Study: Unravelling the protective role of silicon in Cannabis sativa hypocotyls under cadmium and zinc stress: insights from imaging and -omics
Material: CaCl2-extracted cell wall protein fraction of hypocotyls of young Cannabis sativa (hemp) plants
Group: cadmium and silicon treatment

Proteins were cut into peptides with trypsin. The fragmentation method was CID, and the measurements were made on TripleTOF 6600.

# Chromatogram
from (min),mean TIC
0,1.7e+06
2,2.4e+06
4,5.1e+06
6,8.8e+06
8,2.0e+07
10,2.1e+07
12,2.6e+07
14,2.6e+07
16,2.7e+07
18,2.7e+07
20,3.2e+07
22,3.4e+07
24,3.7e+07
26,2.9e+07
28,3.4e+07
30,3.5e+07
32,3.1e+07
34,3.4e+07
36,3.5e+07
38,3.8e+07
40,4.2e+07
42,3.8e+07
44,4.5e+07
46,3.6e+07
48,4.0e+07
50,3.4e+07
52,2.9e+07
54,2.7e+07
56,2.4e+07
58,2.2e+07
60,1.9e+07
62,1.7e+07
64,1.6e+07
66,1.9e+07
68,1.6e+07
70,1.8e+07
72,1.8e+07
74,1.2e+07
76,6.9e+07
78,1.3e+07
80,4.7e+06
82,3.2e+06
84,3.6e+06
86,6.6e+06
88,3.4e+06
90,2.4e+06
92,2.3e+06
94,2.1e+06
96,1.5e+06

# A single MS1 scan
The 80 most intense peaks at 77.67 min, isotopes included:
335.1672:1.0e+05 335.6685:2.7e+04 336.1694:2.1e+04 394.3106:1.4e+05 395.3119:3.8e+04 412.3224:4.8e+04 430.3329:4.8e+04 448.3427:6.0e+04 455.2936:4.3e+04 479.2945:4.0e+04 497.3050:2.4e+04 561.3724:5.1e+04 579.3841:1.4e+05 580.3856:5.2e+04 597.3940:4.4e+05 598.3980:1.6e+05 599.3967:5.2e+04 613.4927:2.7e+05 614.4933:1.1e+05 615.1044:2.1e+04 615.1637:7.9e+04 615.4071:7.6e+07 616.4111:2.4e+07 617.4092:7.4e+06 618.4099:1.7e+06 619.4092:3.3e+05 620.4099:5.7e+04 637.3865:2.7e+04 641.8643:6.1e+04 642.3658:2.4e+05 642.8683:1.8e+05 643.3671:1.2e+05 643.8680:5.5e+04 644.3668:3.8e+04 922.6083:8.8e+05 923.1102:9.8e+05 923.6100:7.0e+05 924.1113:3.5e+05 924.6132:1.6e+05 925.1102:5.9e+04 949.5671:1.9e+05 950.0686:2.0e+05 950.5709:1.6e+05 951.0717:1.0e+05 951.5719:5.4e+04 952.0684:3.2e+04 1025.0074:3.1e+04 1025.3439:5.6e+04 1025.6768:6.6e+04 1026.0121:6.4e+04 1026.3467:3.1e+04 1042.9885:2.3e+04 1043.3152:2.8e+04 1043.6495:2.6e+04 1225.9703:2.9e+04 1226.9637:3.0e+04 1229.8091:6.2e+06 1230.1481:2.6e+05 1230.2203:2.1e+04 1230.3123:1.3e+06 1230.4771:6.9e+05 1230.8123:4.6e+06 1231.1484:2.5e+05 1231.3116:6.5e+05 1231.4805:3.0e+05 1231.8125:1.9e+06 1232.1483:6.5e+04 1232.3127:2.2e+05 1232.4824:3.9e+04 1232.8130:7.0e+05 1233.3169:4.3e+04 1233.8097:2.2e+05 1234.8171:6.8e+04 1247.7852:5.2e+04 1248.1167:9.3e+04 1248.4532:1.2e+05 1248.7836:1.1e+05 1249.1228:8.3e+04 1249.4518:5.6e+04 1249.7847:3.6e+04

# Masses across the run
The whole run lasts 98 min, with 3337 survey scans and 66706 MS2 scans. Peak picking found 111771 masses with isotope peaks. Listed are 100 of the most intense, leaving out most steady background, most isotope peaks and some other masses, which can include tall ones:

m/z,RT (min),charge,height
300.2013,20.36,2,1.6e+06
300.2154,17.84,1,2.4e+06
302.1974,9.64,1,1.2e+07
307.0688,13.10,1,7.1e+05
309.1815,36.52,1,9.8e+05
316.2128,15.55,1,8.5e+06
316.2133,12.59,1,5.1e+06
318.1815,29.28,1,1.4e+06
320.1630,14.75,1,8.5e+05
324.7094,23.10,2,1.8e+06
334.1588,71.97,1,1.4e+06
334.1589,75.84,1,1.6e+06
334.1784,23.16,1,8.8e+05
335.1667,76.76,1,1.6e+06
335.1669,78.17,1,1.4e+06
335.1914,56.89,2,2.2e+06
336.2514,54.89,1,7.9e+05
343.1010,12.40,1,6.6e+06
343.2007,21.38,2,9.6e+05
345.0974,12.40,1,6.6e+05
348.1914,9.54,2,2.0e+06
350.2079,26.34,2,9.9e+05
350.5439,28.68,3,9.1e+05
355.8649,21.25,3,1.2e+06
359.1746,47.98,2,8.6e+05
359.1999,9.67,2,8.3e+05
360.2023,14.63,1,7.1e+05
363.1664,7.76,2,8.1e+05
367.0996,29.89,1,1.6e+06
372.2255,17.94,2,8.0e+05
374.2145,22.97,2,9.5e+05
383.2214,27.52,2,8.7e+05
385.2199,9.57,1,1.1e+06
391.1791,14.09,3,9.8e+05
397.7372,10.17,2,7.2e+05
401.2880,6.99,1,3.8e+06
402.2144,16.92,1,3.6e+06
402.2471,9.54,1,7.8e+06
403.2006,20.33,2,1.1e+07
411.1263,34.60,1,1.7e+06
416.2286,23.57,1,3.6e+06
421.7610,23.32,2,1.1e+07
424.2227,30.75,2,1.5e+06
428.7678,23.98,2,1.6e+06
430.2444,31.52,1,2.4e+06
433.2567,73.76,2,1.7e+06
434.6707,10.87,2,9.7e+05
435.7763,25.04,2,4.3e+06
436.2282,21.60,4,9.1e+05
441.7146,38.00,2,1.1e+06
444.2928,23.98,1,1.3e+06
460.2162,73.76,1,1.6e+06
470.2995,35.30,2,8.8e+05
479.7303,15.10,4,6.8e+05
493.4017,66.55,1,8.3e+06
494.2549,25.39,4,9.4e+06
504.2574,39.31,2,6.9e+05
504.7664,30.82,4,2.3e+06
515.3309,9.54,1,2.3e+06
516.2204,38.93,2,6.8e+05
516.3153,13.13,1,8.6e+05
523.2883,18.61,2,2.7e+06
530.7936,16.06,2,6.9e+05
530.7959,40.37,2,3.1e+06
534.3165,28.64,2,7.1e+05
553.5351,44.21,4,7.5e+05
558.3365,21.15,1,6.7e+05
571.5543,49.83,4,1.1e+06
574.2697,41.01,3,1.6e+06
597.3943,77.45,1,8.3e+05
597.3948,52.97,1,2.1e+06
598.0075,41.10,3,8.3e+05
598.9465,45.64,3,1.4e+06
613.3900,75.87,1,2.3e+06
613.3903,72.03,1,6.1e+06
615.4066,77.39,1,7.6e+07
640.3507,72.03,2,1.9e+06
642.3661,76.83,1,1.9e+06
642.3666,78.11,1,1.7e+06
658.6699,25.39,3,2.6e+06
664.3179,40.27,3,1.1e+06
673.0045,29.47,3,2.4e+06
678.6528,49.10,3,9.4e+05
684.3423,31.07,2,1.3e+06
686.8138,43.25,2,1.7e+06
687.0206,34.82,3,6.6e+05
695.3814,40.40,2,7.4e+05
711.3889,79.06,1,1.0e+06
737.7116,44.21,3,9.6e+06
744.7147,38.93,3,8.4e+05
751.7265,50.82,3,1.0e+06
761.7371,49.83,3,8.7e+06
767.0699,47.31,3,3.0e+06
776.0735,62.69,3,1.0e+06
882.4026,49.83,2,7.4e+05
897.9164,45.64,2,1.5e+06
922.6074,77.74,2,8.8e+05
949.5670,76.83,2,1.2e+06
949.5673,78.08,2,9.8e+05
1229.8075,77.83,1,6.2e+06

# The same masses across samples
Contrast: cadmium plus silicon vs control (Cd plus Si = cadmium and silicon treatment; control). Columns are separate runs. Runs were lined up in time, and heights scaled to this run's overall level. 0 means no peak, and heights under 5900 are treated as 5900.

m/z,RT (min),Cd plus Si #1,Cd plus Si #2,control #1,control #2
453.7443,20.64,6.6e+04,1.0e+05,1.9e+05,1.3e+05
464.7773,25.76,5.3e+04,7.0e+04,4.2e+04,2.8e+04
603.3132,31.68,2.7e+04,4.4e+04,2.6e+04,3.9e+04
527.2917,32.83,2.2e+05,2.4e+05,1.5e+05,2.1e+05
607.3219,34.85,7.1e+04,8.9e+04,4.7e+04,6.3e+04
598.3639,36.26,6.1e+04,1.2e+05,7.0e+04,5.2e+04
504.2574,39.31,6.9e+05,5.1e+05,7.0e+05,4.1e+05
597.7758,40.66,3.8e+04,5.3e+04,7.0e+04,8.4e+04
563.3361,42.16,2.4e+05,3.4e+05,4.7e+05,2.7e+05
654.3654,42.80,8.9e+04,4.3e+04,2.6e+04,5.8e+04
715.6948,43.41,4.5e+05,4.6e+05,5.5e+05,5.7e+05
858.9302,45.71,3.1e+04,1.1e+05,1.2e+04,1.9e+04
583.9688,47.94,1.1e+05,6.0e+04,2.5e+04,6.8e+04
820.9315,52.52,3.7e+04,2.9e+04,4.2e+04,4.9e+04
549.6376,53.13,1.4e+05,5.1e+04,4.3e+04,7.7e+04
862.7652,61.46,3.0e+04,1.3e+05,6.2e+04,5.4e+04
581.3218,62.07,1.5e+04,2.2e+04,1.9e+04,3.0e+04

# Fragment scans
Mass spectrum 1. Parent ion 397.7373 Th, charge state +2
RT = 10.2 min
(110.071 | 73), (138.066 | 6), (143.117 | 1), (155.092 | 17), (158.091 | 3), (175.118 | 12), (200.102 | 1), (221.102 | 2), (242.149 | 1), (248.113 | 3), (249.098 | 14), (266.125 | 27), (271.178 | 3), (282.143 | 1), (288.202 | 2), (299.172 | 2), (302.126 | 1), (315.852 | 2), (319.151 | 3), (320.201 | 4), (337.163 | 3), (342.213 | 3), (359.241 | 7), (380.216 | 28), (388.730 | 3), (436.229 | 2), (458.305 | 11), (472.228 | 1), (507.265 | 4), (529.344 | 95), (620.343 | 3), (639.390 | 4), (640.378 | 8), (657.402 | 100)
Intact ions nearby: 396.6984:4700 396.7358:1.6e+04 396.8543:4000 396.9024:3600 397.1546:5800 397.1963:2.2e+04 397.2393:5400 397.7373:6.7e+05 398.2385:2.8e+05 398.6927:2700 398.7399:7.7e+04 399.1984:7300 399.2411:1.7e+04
Best hit: HQAVALR
Estimated confidence: very strong, 99%
From: Pectinesterase (F8388_027176, A0A7J6FP55)
Identified fragments: imm H 110.071, y1-NH3 158.091, y1 175.118, int QA 200.102, int AVA 242.149, b2-H2O 248.113, b2-NH3 249.098, b2 266.125, y2-NH3 271.178, y2 288.202, int QAV 299.172, b3-H2O 319.151, b3 337.163, y3-NH3 342.213, y3 359.241, precursor-H2O++ 388.730, b4 436.229, y4 458.305, b5 507.265, y5 529.344, b6 620.343, y6-NH3 640.378, y6 657.402

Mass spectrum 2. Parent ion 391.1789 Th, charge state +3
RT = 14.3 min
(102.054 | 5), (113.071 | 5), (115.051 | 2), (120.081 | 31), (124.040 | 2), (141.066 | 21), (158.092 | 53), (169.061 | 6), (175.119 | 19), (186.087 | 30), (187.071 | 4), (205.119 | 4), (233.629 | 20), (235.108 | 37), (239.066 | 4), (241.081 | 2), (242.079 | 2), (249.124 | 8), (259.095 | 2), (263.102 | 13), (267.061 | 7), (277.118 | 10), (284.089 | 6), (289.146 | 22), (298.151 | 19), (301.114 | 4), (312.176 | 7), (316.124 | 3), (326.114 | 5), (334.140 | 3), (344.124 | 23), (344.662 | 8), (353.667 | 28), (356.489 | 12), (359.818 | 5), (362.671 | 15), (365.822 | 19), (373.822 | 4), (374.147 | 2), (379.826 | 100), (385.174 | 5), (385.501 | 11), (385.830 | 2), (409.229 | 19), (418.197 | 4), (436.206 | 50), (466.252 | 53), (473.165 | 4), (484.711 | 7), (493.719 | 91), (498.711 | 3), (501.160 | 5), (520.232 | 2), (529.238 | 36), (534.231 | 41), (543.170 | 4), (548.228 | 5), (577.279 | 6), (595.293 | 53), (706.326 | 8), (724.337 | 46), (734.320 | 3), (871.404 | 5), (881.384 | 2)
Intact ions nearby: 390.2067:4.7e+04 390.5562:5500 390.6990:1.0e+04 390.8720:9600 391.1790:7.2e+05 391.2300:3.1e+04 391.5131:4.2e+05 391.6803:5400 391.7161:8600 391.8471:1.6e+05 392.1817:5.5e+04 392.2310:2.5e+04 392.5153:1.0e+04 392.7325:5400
Best hit: NADFEEGPHR
Estimated confidence: very strong, 99%
From: DUF642 domain-containing protein (A0AB40E9M6)
Identified fragments: imm E 102.054, imm F 120.081, a2 158.092, b2-NH3 169.061, y1 175.119, b2 186.087, int AD 187.071, y3++ 205.119, y4++ 233.629, int DF-CO 235.108, int EE-H2O 241.081, int FE-CO 249.124, int EE 259.095, int DF 263.102, int FE 277.118, b3-NH3 284.089, y5-H2O++ 289.146, y5++ 298.151, b3 301.114, y2 312.176, int ADF 334.140, y6-H2O++ 353.667, y6++ 362.671, precursor-H2O+++ 385.174, precursor-NH3+++ 385.501, y3 409.229, y7++ 436.206, y4 466.252, y8-H2O++ 484.711, y8++ 493.719, y9-H2O++ 520.232, y9++ 529.238, y5-H2O 577.279, y5 595.293, y6-H2O 706.326, y6 724.337, y7 871.404

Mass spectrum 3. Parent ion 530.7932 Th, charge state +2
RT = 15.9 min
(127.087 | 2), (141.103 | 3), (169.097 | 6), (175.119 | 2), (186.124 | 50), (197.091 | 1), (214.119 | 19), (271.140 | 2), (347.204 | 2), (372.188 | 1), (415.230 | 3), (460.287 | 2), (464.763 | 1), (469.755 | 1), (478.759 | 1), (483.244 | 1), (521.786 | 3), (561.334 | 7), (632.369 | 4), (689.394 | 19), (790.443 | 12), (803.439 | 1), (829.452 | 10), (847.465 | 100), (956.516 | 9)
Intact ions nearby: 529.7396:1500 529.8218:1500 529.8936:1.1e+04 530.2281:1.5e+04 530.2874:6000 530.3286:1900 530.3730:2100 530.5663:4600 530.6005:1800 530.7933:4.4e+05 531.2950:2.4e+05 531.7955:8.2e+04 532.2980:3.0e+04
Best hit: NVGTGATITAR
Estimated confidence: very strong, 99%
From: Chitinase (G4B88_002914, A0A7J6GFT2)
Identified fragments: y1 175.119, a2 186.124, b2-NH3 197.091, b2 214.119, b3 271.140, y3 347.204, b4 372.188, y9-H2O++ 415.230, y4 460.287, y10-H2O++ 464.763, precursor-H2O++ 521.786, y5 561.334, y6 632.369, y7 689.394, y8 790.443, y9-H2O 829.452, y9 847.465

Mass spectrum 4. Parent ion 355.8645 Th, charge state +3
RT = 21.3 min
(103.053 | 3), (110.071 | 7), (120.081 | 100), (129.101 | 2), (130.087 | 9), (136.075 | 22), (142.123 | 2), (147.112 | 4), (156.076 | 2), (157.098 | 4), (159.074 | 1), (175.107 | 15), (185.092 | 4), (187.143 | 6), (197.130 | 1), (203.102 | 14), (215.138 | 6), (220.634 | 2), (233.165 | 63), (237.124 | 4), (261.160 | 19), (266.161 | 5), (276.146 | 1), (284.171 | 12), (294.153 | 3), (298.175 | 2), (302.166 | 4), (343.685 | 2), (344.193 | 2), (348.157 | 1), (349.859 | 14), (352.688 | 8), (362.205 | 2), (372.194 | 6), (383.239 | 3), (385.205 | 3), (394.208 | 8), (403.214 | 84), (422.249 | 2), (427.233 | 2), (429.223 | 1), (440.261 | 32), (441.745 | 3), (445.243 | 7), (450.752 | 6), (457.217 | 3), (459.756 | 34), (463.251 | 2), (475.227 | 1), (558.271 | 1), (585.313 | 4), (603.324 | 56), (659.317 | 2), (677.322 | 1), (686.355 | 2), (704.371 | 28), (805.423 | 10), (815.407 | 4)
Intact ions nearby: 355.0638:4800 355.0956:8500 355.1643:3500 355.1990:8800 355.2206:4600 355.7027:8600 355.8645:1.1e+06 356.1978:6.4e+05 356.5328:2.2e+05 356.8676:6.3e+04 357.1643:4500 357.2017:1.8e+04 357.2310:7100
Best hit: FLTTYGVHK
Estimated confidence: very strong, 99%
From: Uncharacterized protein (G4B88_002818, A0A7J6ECV9)
Identified fragments: imm H 110.071, imm F 120.081, y1-H2O 129.101, y1-NH3 130.087, imm Y 136.075, y1 147.112, int GV 157.098, int TT-CO 175.107, int TT-H2O 185.092, int LT-CO 187.143, int LT-H2O 197.130, int TT 203.102, int LT 215.138, y4++ 220.634, a2 233.165, b2 261.160, y2-H2O 266.161, y2 284.171, int GVH 294.153, y5++ 302.166, y6-H2O++ 343.685, b3-H2O 344.193, precursor-H2O+++ 349.859, y6++ 352.688, b3 362.205, y3 383.239, y7-H2O++ 394.208, y7++ 403.214, y4-H2O 422.249, y4 440.261, b4-H2O 445.243, y8-H2O++ 450.752, int YGVH 457.217, y8++ 459.756, b4 463.251, y5 603.324, y6-H2O 686.355, y6 704.371, y7 805.423

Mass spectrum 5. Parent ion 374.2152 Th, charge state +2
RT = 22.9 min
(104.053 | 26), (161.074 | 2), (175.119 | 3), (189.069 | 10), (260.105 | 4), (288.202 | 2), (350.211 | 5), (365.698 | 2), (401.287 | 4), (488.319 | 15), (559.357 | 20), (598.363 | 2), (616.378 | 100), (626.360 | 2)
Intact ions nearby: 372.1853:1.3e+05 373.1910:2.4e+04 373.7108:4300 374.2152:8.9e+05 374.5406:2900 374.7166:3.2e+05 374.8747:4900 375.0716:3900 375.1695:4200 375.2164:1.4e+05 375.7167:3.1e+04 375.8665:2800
Best hit: MGASLLR
Estimated confidence: very strong, 99%
From: Peroxidase (LOC115702218, A0A803QSK5)
Identified fragments: imm M 104.053, a2 161.074, y1 175.119, b2 189.069, b3 260.105, y2 288.202, precursor-NH3++ 365.698, y3 401.287, y4 488.319, y5 559.357, y6-H2O 598.363, y6 616.378

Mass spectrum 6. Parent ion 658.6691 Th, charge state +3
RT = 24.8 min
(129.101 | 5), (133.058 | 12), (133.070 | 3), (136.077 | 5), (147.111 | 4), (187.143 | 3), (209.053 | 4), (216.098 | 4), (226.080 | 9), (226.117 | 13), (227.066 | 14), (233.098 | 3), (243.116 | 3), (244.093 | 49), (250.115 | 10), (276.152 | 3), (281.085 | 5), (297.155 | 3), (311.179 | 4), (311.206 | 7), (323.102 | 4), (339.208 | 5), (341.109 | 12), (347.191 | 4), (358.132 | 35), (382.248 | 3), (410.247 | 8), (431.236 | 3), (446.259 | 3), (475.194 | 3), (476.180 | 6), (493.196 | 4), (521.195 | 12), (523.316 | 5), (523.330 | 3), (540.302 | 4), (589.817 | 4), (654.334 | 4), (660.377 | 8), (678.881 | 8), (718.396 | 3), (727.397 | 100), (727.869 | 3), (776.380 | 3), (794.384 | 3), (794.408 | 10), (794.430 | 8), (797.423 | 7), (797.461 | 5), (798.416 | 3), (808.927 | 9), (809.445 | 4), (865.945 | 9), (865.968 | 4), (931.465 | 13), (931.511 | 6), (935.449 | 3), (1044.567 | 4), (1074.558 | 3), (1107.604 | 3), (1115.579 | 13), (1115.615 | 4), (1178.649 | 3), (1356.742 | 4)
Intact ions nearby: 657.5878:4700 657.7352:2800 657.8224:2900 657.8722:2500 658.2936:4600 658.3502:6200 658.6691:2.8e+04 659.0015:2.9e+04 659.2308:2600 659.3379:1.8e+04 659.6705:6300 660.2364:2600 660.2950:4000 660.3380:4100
Best hit: DQNYPGAIAIHHPNVAEK
Estimated confidence: very strong, 99%
From: Protease 1 (P15636, Achromobacter lyticus), a common contaminant
Identified fragments: y1-H2O 129.101, imm Y 136.077, y1 147.111, a2 216.098, b2-H2O 226.080, int PGA 226.117, b2-NH3 227.066, b2 244.093, y2 276.152, b3-NH3 341.109, y3 347.191, b3 358.132, y4 446.259, b4 521.195, int PGAIAI 523.316, y13++ 678.881, y14-H2O++ 718.396, y14++ 727.397, y7 794.408, y15++ 808.927, y16++ 865.945, y8 931.465, y9 1044.567, y10 1115.579, y13 1356.742

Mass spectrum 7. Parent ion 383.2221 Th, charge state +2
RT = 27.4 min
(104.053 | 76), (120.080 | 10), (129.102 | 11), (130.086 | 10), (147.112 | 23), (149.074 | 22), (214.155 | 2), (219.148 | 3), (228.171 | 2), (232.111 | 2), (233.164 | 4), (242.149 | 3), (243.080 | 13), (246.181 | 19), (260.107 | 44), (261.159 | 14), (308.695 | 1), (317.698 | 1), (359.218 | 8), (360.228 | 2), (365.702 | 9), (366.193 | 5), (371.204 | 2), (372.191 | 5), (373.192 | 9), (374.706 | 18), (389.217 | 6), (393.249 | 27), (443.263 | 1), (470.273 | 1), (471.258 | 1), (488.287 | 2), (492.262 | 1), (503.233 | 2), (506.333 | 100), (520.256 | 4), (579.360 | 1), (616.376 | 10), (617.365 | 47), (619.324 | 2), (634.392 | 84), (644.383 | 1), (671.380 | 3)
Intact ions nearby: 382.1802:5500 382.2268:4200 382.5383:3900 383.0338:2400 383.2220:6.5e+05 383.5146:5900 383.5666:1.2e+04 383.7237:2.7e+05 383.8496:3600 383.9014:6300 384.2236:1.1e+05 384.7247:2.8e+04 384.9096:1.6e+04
Best hit: MAGFLVK
Estimated confidence: moderate, 65%
Not ruled out: MAGLFVK (very weak, 5%); anything else (very weak, 30%)
Two adjacent residues could be the other way round.
From: Amidase domain-containing protein (A0A803PI65), if the peptide is right
Identified fragments for the first candidate: imm M 104.053, imm F 120.080, y1-H2O 129.102, y1-NH3 130.086, y1 147.112, y2-H2O 228.171, a3 232.111, int FL-CO 233.164, y2 246.181, b3 260.107, int FL 261.159, y6++ 317.698, int FLV 360.228, precursor-NH3++ 374.706, int AGFL 389.217, a5 492.262, y4 506.333, b5 520.256, y6-NH3 617.365, b6 619.324, y6 634.392

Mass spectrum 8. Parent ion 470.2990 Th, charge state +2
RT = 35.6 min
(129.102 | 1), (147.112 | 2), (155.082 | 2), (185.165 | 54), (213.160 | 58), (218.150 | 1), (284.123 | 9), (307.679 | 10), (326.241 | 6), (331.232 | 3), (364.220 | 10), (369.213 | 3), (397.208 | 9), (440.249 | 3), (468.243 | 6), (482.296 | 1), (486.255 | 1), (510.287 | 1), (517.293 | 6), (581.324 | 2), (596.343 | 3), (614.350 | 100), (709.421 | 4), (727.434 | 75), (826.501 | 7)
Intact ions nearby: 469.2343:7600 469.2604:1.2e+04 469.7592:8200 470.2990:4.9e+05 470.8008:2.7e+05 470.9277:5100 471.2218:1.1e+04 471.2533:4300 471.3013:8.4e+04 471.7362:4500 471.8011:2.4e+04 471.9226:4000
Best hit: LVLPGELAK
Estimated confidence: very strong, 99%
From: Histone H2B (G4B88_026635, A0A7J6GR20)
Identified fragments: y1-H2O 129.102, y1 147.112, int PG 155.082, a2 185.165, b2 213.160, y2 218.150, int PGE 284.123, y6++ 307.679, b3 326.241, y3 331.232, y7++ 364.220, int LPGE 397.208, int PGELA 468.243, y5 517.293, y6-H2O 596.343, y6 614.350, y7-H2O 709.421, y7 727.434, y8 826.501

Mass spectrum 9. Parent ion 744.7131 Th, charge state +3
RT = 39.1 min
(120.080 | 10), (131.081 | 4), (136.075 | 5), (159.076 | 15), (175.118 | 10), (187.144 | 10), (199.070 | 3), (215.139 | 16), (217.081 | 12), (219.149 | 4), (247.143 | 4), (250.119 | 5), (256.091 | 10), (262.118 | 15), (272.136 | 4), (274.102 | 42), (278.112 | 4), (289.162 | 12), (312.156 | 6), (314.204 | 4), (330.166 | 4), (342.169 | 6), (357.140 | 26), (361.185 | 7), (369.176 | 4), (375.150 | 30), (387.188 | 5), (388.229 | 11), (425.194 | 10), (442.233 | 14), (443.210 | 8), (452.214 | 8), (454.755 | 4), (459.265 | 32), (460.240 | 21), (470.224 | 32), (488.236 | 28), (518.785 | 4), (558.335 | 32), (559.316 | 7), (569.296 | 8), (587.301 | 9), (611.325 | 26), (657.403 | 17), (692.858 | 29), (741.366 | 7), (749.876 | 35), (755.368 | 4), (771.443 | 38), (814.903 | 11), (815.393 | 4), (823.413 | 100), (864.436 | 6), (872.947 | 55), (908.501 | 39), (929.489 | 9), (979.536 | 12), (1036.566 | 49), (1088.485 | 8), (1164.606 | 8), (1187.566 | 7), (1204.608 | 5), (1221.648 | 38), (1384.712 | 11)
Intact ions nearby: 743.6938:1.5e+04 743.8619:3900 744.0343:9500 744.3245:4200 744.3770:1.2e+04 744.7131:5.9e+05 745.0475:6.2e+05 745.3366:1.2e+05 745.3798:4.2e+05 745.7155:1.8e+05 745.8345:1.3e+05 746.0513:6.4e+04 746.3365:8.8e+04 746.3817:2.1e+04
Best hit: TGDTLVFNYGQGAHNVVAVNR
Estimated confidence: very strong, 99%
From: Basic blue protein (LOC115694767, A0AB40E5X9)
Identified fragments: imm F 120.080, a2 131.081, imm Y 136.075, b2 159.076, y1 175.118, int TL-CO 187.144, int DT-H2O 199.070, int TL 215.139, int DT 217.081, int VF-CO 219.149, int VF 247.143, int NY-CO 250.119, b3-H2O 256.091, int FN 262.118, y2-NH3 272.136, b3 274.102, int NY 278.112, y2 289.162, int DTL-H2O 312.156, int TLV 314.204, int DTL 330.166, b4-H2O 357.140, int VFN 361.185, b4 375.150, int GDTL 387.188, y3 388.229, y8++ 454.755, y4 459.265, a5 460.240, b5-H2O 470.224, b5 488.236, y10++ 518.785, y5 558.335, b6-H2O 569.296, b6 587.301, y12++ 611.325, y6 657.403, y13++ 692.858, y14-NH3++ 741.366, y14++ 749.876, y7 771.443, y15-NH3++ 814.903, y15++ 823.413, y16-NH3++ 864.436, y16++ 872.947, y8 908.501, y17++ 929.489, y9 979.536, y10 1036.566, y11 1164.606, y12-NH3 1204.608, y12 1221.648, y13 1384.712

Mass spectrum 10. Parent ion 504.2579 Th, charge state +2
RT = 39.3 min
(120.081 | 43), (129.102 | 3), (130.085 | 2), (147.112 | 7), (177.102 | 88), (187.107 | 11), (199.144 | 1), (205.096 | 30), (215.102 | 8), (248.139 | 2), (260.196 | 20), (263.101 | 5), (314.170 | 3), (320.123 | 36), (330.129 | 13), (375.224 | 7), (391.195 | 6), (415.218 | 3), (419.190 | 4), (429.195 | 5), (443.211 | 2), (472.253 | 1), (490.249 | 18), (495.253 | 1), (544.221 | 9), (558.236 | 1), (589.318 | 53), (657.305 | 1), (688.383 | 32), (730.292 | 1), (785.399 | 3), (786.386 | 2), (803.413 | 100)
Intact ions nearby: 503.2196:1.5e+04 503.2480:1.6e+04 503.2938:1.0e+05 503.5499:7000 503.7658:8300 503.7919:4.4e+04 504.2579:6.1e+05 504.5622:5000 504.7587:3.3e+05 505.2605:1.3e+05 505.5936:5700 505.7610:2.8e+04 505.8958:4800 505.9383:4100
Best hit: GFDVVDDIK
Estimated confidence: very strong, 99%
From: Peroxidase (A0A803NSN1)
Identified fragments: imm F 120.081, y1-H2O 129.102, y1-NH3 130.085, y1 147.112, a2 177.102, int DV-CO 187.107, int VV 199.144, b2 205.096, int DV 215.102, y2 260.196, int FD 263.101, int DVV 314.170, b3 320.123, int VDD 330.129, y3 375.224, a4 391.195, b4 419.190, int DVVD 429.195, int VDDI 443.211, y4 490.249, precursor-H2O++ 495.253, y5 589.318, y6 688.383, y7-H2O 785.399, y7-NH3 786.386, y7 803.413

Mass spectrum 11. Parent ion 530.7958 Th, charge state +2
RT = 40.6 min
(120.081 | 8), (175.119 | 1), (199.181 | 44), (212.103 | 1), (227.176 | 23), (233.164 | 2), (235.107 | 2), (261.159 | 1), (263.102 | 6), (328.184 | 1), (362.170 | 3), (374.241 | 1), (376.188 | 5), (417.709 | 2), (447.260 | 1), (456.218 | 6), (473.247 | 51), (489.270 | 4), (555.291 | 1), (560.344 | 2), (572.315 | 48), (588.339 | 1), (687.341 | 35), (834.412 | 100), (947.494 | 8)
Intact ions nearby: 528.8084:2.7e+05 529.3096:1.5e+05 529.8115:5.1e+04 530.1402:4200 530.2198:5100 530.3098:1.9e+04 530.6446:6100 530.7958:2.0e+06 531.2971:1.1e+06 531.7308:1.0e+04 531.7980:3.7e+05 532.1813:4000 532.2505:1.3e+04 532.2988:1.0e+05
Best hit: LLFDVPNSR
Estimated confidence: very strong, 99%
From: Peptidase A1 domain-containing protein (LOC115705455, A0A803NSL1)
Identified fragments: imm F 120.081, y1 175.119, a2 199.181, int PN 212.103, b2 227.176, int LF-CO 233.164, int FD-CO 235.107, int LF 261.159, int FD 263.102, int FDV 362.170, b3 374.241, int LFD 376.188, y7++ 417.709, y4-NH3 456.218, y4 473.247, b4 489.270, y5-NH3 555.291, a5 560.344, y5 572.315, b5 588.339, y6 687.341, y7 834.412, y8 947.494

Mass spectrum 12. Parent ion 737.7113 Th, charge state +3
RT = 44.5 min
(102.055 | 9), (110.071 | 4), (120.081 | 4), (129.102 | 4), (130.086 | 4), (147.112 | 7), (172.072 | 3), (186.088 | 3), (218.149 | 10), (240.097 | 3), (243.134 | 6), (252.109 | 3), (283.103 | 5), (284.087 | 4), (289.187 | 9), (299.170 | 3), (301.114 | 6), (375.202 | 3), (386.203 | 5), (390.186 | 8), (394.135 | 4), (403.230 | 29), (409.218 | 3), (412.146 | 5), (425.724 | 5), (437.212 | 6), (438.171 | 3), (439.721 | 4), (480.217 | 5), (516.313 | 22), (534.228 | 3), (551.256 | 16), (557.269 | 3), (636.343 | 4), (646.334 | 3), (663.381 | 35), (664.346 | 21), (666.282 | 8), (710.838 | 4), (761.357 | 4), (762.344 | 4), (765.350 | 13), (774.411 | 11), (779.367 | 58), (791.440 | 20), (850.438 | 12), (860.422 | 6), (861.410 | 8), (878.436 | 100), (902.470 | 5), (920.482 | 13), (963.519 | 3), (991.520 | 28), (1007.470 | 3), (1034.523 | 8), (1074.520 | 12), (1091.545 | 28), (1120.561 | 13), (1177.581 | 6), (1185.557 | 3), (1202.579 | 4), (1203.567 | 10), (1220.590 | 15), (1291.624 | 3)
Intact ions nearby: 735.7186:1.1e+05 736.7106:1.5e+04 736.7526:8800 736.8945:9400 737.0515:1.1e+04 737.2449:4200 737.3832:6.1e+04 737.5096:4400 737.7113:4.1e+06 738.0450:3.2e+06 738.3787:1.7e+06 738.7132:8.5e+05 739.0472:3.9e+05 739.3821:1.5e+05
Best hit: LGEHNIDVLEGNEQFINAAK
Estimated confidence: very strong, 99%
From: Trypsin (P00761, Sus scrofa), a common contaminant
Identified fragments: imm E 102.055, imm H 110.071, imm F 120.081, y1-H2O 129.102, y1-NH3 130.086, y1 147.112, int GN 172.072, int NA 186.088, y2 218.149, int LE 243.134, int HN 252.109, int EGN-H2O 283.103, y3 289.187, int INA 299.170, int EGN 301.114, int FIN 375.202, y4-NH3 386.203, b7++ 390.186, y4 403.230, a4 409.218, b4 437.212, int GEHN 438.171, b8++ 439.721, int HNID 480.217, y5 516.313, b5-NH3 534.228, b5 551.256, a6 636.343, b6-H2O 646.334, y6 663.381, b6 664.346, b13++ 710.838, b7-H2O 761.357, b7-NH3 762.344, y7-NH3 774.411, b7 779.367, y7 791.440, a8 850.438, b8-H2O 860.422, b8-NH3 861.410, b8 878.436, y8-H2O 902.470, y8 920.482, a9 963.519, b9 991.520, y9 1034.523, y10-NH3 1074.520, y10 1091.545, b10 1120.561, b11 1177.581, y11-H2O 1202.579, y11-NH3 1203.567, y11 1220.590, b12 1291.624

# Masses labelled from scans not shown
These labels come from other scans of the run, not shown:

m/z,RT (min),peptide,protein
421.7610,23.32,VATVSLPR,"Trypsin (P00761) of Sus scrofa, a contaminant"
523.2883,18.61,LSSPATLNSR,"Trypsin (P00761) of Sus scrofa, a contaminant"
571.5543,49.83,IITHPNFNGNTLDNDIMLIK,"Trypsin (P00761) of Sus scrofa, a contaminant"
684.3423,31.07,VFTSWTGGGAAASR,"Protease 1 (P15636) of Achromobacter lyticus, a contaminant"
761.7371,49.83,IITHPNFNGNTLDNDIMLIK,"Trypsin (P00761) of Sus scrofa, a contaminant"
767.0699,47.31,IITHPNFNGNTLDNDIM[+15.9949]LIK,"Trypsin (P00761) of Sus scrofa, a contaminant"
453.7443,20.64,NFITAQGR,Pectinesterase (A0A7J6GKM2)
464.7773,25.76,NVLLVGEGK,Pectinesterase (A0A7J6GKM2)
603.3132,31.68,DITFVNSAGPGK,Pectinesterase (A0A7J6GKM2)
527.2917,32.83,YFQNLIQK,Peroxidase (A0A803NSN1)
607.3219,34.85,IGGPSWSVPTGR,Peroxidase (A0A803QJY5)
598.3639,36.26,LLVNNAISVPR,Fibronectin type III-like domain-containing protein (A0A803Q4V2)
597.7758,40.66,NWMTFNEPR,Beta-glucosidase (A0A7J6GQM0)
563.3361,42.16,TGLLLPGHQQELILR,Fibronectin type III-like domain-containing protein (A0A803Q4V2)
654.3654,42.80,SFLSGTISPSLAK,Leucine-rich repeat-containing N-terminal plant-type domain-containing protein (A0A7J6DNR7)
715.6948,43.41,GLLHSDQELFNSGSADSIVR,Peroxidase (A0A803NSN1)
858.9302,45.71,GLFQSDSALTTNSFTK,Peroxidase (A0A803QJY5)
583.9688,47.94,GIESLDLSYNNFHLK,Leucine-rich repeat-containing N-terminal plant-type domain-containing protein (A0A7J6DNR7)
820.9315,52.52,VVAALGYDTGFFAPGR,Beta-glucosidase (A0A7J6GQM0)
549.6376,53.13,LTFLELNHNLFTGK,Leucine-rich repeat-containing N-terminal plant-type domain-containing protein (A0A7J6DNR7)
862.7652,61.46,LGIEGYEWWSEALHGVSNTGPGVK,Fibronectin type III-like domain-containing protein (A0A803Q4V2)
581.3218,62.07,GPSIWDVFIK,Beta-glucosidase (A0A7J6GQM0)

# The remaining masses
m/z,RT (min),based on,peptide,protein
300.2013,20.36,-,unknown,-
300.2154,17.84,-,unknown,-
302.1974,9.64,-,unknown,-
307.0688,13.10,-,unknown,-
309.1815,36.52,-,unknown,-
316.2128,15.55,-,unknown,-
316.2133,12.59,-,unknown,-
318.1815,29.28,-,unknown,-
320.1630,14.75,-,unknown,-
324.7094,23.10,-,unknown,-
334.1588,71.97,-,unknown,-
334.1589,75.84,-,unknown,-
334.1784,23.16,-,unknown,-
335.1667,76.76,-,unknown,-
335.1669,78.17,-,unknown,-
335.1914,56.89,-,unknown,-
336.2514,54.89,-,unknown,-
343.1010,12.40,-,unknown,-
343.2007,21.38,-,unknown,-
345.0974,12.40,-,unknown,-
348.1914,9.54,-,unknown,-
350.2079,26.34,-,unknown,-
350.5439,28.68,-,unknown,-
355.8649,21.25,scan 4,FLTTYGVHK,Uncharacterized protein (A0A7J6ECV9)
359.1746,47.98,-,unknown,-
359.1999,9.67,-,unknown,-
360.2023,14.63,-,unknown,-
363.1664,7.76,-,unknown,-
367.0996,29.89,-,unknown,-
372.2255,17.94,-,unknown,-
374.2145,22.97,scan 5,MGASLLR,Peroxidase (A0A803QSK5)
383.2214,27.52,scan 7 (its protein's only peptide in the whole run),MAGFLVK (uncertain),"Amidase domain-containing protein (A0A803PI65), if the peptide is right (rests on one peptide)"
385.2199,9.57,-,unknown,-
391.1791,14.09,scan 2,NADFEEGPHR,DUF642 domain-containing protein (A0AB40E9M6)
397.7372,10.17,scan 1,HQAVALR,Pectinesterase (A0A7J6FP55)
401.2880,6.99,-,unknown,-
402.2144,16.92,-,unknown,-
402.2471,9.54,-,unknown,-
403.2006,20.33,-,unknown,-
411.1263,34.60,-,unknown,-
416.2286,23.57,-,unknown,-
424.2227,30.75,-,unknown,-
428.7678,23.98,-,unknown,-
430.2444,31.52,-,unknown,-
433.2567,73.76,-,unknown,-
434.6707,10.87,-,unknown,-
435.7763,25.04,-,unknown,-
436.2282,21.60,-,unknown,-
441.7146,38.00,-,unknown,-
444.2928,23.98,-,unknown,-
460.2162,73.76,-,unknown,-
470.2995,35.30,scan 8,LVLPGELAK,Histone H2B (A0A7J6GR20)
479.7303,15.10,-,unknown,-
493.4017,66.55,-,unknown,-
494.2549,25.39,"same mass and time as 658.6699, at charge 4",DQNYPGAIAIHHPNVAEK,"Protease 1 (P15636) of Achromobacter lyticus, a contaminant"
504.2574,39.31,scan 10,GFDVVDDIK,Peroxidase (A0A803NSN1)
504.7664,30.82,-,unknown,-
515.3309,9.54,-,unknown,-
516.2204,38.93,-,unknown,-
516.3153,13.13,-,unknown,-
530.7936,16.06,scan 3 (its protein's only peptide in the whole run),NVGTGATITAR,Chitinase (A0A7J6GFT2) (rests on one peptide)
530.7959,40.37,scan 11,LLFDVPNSR,Peptidase A1 domain-containing protein (A0A803NSL1)
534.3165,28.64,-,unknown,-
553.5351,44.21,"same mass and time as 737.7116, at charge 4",LGEHNIDVLEGNEQFINAAK,"Trypsin (P00761) of Sus scrofa, a contaminant"
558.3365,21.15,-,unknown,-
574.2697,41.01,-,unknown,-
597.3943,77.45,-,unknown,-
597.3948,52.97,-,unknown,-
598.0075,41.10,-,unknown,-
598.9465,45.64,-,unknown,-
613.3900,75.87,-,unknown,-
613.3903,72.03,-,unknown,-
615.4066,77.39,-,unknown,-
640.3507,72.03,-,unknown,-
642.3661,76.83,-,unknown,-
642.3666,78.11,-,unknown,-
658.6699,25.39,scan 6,DQNYPGAIAIHHPNVAEK,"Protease 1 (P15636) of Achromobacter lyticus, a contaminant"
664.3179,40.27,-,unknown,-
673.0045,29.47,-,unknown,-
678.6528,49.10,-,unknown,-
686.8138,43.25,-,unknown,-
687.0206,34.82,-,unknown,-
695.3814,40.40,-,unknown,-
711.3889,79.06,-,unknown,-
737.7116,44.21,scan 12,LGEHNIDVLEGNEQFINAAK,"Trypsin (P00761) of Sus scrofa, a contaminant"
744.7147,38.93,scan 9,TGDTLVFNYGQGAHNVVAVNR,Basic blue protein (A0AB40E5X9)
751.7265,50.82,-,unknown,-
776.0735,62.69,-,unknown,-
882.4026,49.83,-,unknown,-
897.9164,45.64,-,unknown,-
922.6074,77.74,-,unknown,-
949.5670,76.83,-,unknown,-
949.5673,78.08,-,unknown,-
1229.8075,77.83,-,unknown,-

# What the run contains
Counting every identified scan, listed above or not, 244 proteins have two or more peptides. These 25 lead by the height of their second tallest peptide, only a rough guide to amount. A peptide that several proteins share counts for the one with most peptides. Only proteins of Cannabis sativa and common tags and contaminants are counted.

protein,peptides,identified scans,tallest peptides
"Trypsin (P00761, Sus scrofa), a common contaminant",4,54,1.1e+07 9.6e+06 8.7e+06
"Protease 1 (P15636, Achromobacter lyticus), a common contaminant",3,37,2.6e+06 1.3e+06 8.3e+04
"Peptidase A1 domain-containing protein (LOC115705455, A0A803NSL1)",12,61,3.1e+06 6.1e+05 5.7e+05
"Peroxidase (LOC115708240, A0A803QU24)",15,88,6.0e+05 5.8e+05 5.3e+05
"Peroxidase (LOC115702218, A0A803QSK5)",9,42,9.5e+05 5.6e+05 2.0e+05
"Peroxidase (LOC115719602, A0A803PWX8)",13,56,5.4e+05 4.8e+05 4.6e+05
Peroxidase (A0A803NSN1),11,55,6.9e+05 4.6e+05 4.5e+05
Ubiquitin-like domain-containing protein (A0A803NZU3),4,46,2.0e+06 4.5e+05 8.3e+04
"Histone H2A (G4B88_008801, A0A7J6E2L9)",5,17,6.5e+05 4.4e+05 2.6e+05
"Pectinesterase (F8388_027176, A0A7J6FP55)",8,34,7.2e+05 4.3e+05 3.0e+05
"Uncharacterized protein (LOC115725002, A0A803Q8A1)",10,34,5.1e+05 4.1e+05 3.0e+05
"Peroxidase (G4B88_002222, A0A7J6FYU9)",13,39,5.0e+05 3.7e+05 3.0e+05
"Histone H2B (G4B88_026635, A0A7J6GR20)",4,20,8.8e+05 3.5e+05 7.1e+04
"(R)-mandelonitrile lyase (G4B88_016288, A0A7J6GLR3)",18,57,4.1e+05 3.4e+05 3.2e+05
DUF642 domain-containing protein (A0AB40E9M6),12,39,9.8e+05 3.4e+05 3.4e+05
"peroxidase (F8388_025831, A0A7J6F9L1)",14,43,3.5e+05 3.3e+05 2.9e+05
"glucan endo-1,3-beta-D-glucosidase (LOC115723486, A0AB40EB13)",10,33,6.2e+05 3.0e+05 1.7e+05
"Uncharacterized protein (G4B88_002818, A0A7J6ECV9)",6,26,1.2e+06 2.6e+05 2.5e+05
"Germin-like protein (G4B88_029634, A0A7J6EXR1)",5,14,2.8e+05 2.6e+05 2.1e+05
"16 kDa subunit of oxygen evolving system of photosystem II (G4B88_010553, A0A7J6GAL5)",7,24,2.9e+05 2.5e+05 2.0e+05
"EF-hand domain-containing protein (G4B88_003353, A0A7J6I6S3)",7,19,2.8e+05 2.5e+05 1.6e+05
Chitin-binding type-1 domain-containing protein (A0A803RC93),8,26,2.6e+05 2.0e+05 1.3e+05
DUF642 domain-containing protein (A0AB40EC82),7,16,2.9e+05 2.0e+05 1.4e+05
Tr-type G domain-containing protein (A0A803PWK6),4,9,4.9e+05 2.0e+05 8.8e+04
"5-methyltetrahydropteroyltriglutamate--homocysteine S-methyltransferase (F8388_025887, A0A7J6FC53)",17,32,2.4e+05 1.9e+05 1.5e+05

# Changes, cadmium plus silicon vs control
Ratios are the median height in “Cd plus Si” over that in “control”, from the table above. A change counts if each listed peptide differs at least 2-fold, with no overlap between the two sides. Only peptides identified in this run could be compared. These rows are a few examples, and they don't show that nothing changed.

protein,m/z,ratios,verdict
Peroxidase (A0A803QJY5),"607.3219, 858.9302","1.45, 4.5",no clear difference
"Leucine-rich repeat-containing N-terminal plant-type domain-containing protein (G4B88_026661, A0A7J6DNR7)","549.6376, 583.9688, 654.3654","1.6, 1.8, 1.6",no clear difference
"Fibronectin type III-like domain-containing protein (LOC115724183, A0A803Q4V2)","563.3361, 598.3639, 862.7652","0.78, 1.48, 1.4",no clear difference
"Pectinesterase (G4B88_000155, A0A7J6GKM2)","453.7443, 464.7773, 603.3132","0.52, 1.8, 1.1",no clear difference
Peroxidase (A0A803NSN1),"504.2574, 715.6948, 527.2917","1.1, 0.81, 1.3",no clear difference
"Beta-glucosidase (G4B88_026529, A0A7J6GQM0)","597.7758, 820.9315, 581.3218","0.59, 0.73, 0.76",no clear difference